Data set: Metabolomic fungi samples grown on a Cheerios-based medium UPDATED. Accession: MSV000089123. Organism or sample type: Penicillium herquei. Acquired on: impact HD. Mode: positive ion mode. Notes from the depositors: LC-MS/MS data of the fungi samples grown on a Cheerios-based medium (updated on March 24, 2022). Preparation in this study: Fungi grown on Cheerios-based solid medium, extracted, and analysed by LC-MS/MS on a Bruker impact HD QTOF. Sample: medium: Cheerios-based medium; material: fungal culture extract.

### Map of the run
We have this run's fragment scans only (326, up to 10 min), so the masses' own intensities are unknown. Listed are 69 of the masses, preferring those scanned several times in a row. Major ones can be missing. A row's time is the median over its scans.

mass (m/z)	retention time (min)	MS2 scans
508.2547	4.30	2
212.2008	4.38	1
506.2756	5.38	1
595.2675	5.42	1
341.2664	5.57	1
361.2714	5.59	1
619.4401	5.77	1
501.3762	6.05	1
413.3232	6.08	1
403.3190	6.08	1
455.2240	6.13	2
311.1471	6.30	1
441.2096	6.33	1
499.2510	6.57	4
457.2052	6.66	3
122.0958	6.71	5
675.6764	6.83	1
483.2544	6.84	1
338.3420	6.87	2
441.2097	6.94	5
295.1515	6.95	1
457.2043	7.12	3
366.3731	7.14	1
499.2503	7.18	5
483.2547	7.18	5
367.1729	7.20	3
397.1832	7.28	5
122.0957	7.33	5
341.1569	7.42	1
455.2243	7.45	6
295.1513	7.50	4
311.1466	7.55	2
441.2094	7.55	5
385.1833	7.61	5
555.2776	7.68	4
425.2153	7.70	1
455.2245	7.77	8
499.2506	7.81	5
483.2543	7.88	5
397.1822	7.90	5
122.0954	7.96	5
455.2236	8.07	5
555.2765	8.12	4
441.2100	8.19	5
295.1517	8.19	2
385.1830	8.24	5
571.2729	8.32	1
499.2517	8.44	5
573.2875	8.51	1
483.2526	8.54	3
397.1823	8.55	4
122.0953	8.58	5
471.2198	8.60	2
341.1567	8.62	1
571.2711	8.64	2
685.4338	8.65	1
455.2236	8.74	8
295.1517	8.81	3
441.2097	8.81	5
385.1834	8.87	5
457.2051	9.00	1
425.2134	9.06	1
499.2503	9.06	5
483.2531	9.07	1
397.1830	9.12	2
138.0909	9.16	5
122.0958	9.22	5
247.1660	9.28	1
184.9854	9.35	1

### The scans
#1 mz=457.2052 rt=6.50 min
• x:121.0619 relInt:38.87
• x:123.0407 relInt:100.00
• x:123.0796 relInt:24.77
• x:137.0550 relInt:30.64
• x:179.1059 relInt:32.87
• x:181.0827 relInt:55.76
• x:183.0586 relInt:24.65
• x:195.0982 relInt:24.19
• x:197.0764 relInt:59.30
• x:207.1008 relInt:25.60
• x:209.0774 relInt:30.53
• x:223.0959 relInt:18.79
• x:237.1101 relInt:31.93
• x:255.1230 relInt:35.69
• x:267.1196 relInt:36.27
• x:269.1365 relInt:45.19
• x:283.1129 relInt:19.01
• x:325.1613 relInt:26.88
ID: C20H34NaO10+; most likely C20H34O10 as [M+Na]+. No structure assigned. This scan alone may not settle the call. Estimated probability 0.80.
Peaks: 325.1613: C15H26NaO6+; 283.1129: C12H20NaO6+; 207.1008: C12H15O3+; 179.1059: C11H15O2+; 123.0796: C8H11O+

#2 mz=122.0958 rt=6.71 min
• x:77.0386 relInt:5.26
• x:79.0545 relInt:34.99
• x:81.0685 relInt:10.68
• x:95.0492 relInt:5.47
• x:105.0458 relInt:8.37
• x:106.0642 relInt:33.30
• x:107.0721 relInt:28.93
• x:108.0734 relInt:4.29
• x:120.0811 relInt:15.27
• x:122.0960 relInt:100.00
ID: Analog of 3,5-Dimethylpyridine (Cc1cncc(C)c1); mass difference +14.0157, +CH2. Ion C8H12N+, neutral C8H11N. Reads as one more CH2 (methylated form or homolog). The formula is firmer than the structure.
Peaks: 122.0960: C8H12N+ precursor; 107.0721: C7H9N+•; 106.0642: C7H8N+; 81.0685: C6H9+; 79.0545: C6H7+; 77.0386: C6H5+

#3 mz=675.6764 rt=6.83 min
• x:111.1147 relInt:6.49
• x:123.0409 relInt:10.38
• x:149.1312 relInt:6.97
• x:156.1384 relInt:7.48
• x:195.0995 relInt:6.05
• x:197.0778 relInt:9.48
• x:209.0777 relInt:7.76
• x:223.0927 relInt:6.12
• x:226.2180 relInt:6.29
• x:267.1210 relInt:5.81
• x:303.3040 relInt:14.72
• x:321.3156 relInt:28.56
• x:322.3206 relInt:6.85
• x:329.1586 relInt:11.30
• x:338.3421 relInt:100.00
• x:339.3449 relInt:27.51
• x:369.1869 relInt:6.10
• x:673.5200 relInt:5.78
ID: Tentatively the lipid FA 22:1 amide (C22H43NO, [2M+H]+). This ion alone may not settle the call. Estimated probability 0.89.
Peaks: 338.3421: C22H44NO+; 321.3156: C22H41O+; 303.3040: C22H39+; 156.1384: C9H18NO+; 149.1312: C11H17+

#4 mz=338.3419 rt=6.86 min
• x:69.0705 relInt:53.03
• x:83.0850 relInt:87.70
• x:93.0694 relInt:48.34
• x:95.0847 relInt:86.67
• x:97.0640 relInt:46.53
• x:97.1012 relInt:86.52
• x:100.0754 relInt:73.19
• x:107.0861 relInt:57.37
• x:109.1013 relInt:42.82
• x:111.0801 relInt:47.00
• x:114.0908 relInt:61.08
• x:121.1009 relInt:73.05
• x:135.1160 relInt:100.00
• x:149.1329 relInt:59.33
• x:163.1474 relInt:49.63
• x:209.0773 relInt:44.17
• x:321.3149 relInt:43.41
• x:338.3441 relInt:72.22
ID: Comes out with scan 3, and the two masses fit one molecule, C22H43NO, as [2M+H]+ there and [M+H]+ here. Level 3: C22H43NO | [M+H]+ | FA 22:1 amide or isomer. Double-bond position and branching are not determined. Compound class: fatty acid amide.
Peaks: 338.3441: C22H44NO+ precursor; 321.3149: C22H41O+; 163.1474: C12H19+; 149.1329: C11H17+; 135.1160: C10H15+; 121.1009: C9H13+; 114.0908: C6H12NO+; 111.0801: C7H11O+; 109.1013: C8H13+; 107.0861: C8H11+; 100.0754: C5H10NO+; 97.1012: C7H13+; 97.0640: C6H9O+; 95.0847: C7H11+; 93.0694: C7H9+; 83.0850: C6H11+; 69.0705: C5H9+

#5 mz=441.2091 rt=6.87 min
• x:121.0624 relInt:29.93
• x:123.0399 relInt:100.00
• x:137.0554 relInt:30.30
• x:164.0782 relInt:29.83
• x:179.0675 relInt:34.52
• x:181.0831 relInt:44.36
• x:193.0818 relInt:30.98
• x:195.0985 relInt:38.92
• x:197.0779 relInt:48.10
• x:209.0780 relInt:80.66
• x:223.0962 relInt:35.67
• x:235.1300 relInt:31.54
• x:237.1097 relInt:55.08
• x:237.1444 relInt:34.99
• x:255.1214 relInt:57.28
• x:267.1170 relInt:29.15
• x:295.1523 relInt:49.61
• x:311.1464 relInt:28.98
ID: C20H34NaO9+; most likely C20H34O9 as [M+Na]+. No structure assigned. This scan alone may not settle the call. Estimated probability 0.81.
Peaks: 237.1444: C12H22NaO3+

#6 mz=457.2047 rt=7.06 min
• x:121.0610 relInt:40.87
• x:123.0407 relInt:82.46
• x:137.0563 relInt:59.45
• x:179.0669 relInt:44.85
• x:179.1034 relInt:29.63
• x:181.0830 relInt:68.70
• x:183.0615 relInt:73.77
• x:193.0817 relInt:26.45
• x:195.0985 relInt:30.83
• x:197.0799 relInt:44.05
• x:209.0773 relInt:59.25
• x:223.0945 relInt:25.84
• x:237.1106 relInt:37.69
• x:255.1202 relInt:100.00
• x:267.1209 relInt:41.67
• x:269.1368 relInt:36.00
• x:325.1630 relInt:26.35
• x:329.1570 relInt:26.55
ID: C20H34NaO10+; most likely C20H34O10 as [M+Na]+. No structure assigned. This scan alone may not settle the call. Estimated probability 0.80.
Peaks: 179.1034: C9H16NaO2+

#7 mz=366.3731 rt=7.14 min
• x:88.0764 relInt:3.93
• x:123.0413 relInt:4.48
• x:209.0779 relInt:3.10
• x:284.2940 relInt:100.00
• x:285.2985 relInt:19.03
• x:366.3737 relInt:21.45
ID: Tentatively N-cyclohexyloctadecanamide, CCCCCCCCCCCCCCCCCC(=O)NC1CCCCC1 or a related isomer (C24H47NO, [M+H]+). This scan alone may not settle the call. Estimated probability 0.68.
Peaks: 366.3737: C24H48NO+ precursor; 284.2940: C18H38NO+

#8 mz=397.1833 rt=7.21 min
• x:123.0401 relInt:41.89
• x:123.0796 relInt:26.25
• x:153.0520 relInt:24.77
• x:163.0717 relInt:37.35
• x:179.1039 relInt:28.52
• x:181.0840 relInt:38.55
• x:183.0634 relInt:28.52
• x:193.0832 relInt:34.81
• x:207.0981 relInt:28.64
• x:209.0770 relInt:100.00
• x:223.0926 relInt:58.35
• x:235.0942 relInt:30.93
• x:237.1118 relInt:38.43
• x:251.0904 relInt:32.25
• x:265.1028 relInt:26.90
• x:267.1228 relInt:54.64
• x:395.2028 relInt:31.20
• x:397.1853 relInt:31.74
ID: C18H30NaO8+; most likely C18H30O8 as [M+Na]+. No structure assigned. This scan alone may not settle the call. Estimated probability 0.84.
Peaks: 397.1853: C18H30NaO8+ precursor; 265.1028: C12H18NaO5+; 235.0942: C11H16NaO4+; 207.0981: C10H16NaO3+; 179.1039: C9H16NaO2+; 153.0520: C6H10NaO3+; 123.0796: C8H11O+

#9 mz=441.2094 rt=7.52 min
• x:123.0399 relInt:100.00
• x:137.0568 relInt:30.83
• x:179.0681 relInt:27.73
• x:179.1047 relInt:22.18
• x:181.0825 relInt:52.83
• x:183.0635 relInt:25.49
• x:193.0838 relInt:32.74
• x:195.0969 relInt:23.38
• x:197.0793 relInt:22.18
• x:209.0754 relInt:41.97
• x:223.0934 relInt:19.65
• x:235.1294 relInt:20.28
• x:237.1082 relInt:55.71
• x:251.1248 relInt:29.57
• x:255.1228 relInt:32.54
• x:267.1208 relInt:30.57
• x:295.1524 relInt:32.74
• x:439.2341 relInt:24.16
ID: C20H34NaO9+; most likely C20H34O9 as [M+Na]+. No structure assigned. This scan alone may not settle the call. Estimated probability 0.81.
Peaks: 251.1248: C12H20NaO4+; 179.1047: C9H16NaO2+

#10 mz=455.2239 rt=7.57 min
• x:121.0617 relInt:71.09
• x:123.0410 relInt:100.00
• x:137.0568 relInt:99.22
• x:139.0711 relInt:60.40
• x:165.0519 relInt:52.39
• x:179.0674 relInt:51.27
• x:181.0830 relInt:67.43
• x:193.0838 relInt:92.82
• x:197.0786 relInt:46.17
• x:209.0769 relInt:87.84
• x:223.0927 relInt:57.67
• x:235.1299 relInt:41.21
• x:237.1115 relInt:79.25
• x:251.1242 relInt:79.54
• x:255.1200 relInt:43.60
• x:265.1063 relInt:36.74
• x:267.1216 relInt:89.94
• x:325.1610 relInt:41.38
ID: C21H36NaO9+; most likely C21H36O9 as [M+Na]+. No structure assigned. Estimated probability 0.89.
Peaks: 325.1610: C15H26NaO6+; 251.1242: C12H20NaO4+

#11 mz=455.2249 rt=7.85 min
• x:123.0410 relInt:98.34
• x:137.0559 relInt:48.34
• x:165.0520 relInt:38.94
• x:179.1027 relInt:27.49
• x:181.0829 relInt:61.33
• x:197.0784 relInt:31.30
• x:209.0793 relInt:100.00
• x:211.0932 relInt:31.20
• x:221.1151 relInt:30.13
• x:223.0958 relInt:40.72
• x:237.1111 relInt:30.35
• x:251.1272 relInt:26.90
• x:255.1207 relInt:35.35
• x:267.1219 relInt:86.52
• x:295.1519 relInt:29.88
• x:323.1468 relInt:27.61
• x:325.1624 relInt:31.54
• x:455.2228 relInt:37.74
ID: C21H36NaO9+; most likely C21H36O9 as [M+Na]+. No structure assigned. This scan alone may not settle the call. Estimated probability 0.83.
Peaks: 455.2228: C21H36NaO9+ precursor; 323.1468: C15H24NaO6+; 251.1272: C14H19O4+; 211.0932: C9H16NaO4+; 179.1027: C9H16NaO2+

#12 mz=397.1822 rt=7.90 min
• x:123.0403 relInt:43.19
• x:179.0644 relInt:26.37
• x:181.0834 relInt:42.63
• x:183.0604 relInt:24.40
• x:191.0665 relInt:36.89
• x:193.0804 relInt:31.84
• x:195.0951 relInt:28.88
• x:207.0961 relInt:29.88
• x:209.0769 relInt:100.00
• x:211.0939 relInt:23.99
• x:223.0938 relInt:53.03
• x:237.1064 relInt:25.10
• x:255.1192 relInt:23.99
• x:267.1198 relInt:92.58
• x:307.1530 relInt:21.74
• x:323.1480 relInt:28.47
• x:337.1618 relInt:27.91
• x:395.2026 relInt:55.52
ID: C18H30NaO8+; most likely C18H30O8 as [M+Na]+. No structure assigned. This scan alone may not settle the call. Estimated probability 0.84.
Peaks: 337.1618: C16H26NaO6+; 211.0939: C9H16NaO4+; 191.0665: C9H12NaO3+

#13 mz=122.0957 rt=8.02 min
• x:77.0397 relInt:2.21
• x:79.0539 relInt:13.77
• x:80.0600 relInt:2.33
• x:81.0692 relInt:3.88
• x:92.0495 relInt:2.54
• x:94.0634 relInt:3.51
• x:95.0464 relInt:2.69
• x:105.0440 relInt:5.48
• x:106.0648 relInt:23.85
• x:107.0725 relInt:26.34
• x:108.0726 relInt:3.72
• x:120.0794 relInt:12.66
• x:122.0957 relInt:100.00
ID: Level 3: related to the [M+H]+ ion of 3,5-Dimethylpyridine, Cc1cncc(C)c1, with +CH2 (+14.0157 Da). That gives C8H11N ([M+H]+). Reads as one more CH2 (methylated form or homolog). The link is tentative.
Peaks: 122.0957: C8H12N+ precursor; 107.0725: C7H9N+•; 106.0648: C7H8N+; 92.0495: C6H6N+; 81.0692: C6H9+; 79.0539: C6H7+

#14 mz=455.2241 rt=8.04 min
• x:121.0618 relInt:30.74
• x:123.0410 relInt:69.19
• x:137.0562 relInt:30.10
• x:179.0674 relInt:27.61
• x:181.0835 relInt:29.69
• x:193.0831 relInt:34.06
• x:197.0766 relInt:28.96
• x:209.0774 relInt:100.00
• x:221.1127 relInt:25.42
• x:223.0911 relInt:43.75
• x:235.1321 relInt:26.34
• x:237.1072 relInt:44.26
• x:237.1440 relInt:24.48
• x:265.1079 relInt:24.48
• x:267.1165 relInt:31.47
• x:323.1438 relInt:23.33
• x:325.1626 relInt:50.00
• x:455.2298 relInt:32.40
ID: C21H36NaO9+; most likely C21H36O9 as [M+Na]+. No structure assigned. Estimated probability 0.89.
Peaks: 323.1438: C15H24NaO6+; 237.1440: C12H22NaO3+; 221.1127: C11H18NaO3+

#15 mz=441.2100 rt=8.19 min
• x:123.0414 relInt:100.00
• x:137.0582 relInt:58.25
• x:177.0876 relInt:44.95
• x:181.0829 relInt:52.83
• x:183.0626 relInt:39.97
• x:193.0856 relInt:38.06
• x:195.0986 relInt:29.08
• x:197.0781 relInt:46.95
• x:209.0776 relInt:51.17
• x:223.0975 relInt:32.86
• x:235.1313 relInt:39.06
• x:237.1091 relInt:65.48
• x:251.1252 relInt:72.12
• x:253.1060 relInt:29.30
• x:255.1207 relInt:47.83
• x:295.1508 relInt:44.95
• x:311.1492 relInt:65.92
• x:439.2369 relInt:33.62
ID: C20H34NaO9+; most likely C20H34O9 as [M+Na]+. No structure assigned. Estimated probability 0.82.
Peaks: 311.1492: C16H23O6+; 251.1252: C12H20NaO4+; 177.0876: C9H14NaO2+

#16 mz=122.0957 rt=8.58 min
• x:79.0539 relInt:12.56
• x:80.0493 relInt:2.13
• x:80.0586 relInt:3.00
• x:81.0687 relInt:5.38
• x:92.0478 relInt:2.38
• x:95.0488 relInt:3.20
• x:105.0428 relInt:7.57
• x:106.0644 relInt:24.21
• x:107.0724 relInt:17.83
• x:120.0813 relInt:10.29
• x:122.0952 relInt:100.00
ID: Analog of 3,5-Dimethylpyridine (Cc1cncc(C)c1); mass difference +14.0157, +CH2. Formula C8H11N, [M+H]+. Reads as one more CH2 (methylated form or homolog). Treat the relationship as a lead only.
Peaks: 122.0952: C8H12N+ precursor; 107.0724: C7H9N+•; 106.0644: C7H8N+; 81.0687: C6H9+; 80.0493: C5H6N+; 79.0539: C6H7+

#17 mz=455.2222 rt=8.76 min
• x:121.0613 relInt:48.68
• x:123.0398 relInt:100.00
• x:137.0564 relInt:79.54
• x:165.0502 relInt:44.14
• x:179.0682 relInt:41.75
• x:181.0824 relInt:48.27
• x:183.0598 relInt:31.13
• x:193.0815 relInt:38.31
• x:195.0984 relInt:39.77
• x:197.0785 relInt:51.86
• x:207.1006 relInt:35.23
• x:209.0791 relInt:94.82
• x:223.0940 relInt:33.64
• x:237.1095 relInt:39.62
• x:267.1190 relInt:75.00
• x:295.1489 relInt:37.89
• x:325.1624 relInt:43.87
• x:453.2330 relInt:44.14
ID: C21H36NaO9+; most likely C21H36O9 as [M+Na]+. No structure assigned. Estimated probability 0.88.
Peaks: 207.1006: C12H15O3+

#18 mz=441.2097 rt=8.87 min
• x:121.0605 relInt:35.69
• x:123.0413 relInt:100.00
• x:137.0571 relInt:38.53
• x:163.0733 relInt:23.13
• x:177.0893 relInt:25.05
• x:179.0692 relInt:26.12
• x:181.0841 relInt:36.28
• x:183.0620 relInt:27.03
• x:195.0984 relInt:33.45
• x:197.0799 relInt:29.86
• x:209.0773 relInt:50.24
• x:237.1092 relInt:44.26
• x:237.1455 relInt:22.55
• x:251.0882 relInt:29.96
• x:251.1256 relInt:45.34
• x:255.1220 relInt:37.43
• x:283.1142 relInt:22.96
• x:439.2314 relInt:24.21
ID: C20H34NaO9+; most likely C20H34O9 as [M+Na]+. No structure assigned. This scan alone may not settle the call. Estimated probability 0.81.
Peaks: 283.1142: C12H20NaO6+; 251.0882: C11H16NaO5+; 237.1455: C12H22NaO3+

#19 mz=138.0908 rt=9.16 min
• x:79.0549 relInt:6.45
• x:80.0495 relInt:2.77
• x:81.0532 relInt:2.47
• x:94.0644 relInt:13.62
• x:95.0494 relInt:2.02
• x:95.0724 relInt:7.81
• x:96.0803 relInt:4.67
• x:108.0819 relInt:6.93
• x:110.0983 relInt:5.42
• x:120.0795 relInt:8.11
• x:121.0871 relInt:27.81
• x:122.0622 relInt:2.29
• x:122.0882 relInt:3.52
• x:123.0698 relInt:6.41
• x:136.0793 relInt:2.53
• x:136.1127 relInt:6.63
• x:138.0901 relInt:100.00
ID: C8H12NO+; most likely C8H11NO as [M+H]+. No structure assigned. Estimated probability 0.91.
Peaks: 138.0901: C8H12NO+ precursor; 121.0871: C8H11N+•; 120.0795: C8H10N+; 96.0803: C6H10N+; 95.0494: C6H7O+; 94.0644: C6H8N+; 80.0495: C5H6N+; 79.0549: C6H7+

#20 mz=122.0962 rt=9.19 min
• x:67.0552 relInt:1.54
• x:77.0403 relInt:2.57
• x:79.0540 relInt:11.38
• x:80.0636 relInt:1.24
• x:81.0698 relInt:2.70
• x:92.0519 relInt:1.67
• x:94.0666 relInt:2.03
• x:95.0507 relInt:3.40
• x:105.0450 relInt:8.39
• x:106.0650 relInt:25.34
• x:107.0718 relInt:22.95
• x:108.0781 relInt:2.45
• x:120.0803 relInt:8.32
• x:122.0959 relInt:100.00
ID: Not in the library, but it fragments like 3,5-Dimethylpyridine (Cc1cncc(C)c1) offset by +14.0157 = +CH2. Formula C8H11N, [M+H]+. Likely change: one more CH2 (methylated form or homolog). Treat the relationship as a lead only.
Peaks: 122.0959: C8H12N+ precursor; 107.0718: C7H9N+•; 106.0650: C7H8N+; 81.0698: C6H9+; 79.0540: C6H7+; 67.0552: C5H7+

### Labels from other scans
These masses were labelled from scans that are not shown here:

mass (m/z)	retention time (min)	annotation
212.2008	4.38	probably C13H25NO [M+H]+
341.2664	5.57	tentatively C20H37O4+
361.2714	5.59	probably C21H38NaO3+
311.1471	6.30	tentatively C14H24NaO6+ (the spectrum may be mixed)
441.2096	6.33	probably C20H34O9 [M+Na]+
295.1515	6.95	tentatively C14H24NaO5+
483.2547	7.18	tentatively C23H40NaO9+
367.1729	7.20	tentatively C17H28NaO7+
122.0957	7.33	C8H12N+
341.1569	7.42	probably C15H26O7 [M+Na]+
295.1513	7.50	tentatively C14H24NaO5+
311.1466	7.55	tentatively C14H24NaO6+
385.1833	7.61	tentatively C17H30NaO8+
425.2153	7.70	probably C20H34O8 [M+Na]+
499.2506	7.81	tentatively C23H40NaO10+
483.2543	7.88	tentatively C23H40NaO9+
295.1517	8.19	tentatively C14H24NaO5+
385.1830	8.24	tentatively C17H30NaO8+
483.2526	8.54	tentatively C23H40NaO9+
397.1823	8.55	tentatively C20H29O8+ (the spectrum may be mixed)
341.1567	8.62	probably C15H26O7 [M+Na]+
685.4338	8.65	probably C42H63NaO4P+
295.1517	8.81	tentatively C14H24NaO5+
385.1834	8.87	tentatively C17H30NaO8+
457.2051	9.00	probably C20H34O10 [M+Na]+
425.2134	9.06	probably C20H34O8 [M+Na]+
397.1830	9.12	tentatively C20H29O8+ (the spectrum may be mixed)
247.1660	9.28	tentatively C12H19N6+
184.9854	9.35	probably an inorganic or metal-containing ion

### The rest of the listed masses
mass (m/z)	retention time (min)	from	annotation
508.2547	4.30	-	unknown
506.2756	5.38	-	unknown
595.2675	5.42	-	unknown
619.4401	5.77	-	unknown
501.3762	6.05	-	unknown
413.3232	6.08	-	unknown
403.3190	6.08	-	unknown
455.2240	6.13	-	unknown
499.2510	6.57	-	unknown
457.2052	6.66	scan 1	probably C20H34O10 [M+Na]+
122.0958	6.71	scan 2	C8H12N+
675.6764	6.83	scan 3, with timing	probably [2M+H]+ of the molecule that gives 338.3420 (tentatively FA 22:1 amide or an isomer), usually a lab contaminant
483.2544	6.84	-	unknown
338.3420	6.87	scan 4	tentatively FA 22:1 amide or an isomer, C22H43NO [M+H]+, usually a lab contaminant
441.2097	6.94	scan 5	probably C20H34O9 [M+Na]+
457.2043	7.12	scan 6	probably C20H34O10 [M+Na]+
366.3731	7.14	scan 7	tentatively N-cyclohexyloctadecanamide or an isomer, C24H47NO [M+H]+, usually a lab contaminant
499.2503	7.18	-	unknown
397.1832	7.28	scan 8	probably C18H30O8 [M+Na]+
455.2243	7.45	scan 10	probably C21H36O9 [M+Na]+
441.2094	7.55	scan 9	probably C20H34O9 [M+Na]+
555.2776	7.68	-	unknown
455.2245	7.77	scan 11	probably C21H36O9 [M+Na]+
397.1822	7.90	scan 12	probably C18H30O8 [M+Na]+
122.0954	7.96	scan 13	probably C8H11N [M+H]+
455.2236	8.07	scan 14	probably C21H36O9 [M+Na]+
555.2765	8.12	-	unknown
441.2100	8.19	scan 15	probably C20H34O9 [M+Na]+
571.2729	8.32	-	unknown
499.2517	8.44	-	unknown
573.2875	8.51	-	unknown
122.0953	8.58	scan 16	probably C8H11N [M+H]+
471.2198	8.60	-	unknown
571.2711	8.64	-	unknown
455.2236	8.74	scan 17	probably C21H36O9 [M+Na]+
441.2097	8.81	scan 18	probably C20H34O9 [M+Na]+
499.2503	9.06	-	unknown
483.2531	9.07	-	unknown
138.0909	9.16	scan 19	probably C8H11NO [M+H]+
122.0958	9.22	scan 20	probably C8H11N [M+H]+

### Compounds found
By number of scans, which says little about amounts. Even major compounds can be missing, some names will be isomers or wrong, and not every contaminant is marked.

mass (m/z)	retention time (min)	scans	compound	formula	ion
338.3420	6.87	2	tentatively FA 22:1 amide or an isomer, usually a lab contaminant	C22H43NO	[M+H]+
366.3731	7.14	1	tentatively N-cyclohexyloctadecanamide or an isomer, usually a lab contaminant	C24H47NO	[M+H]+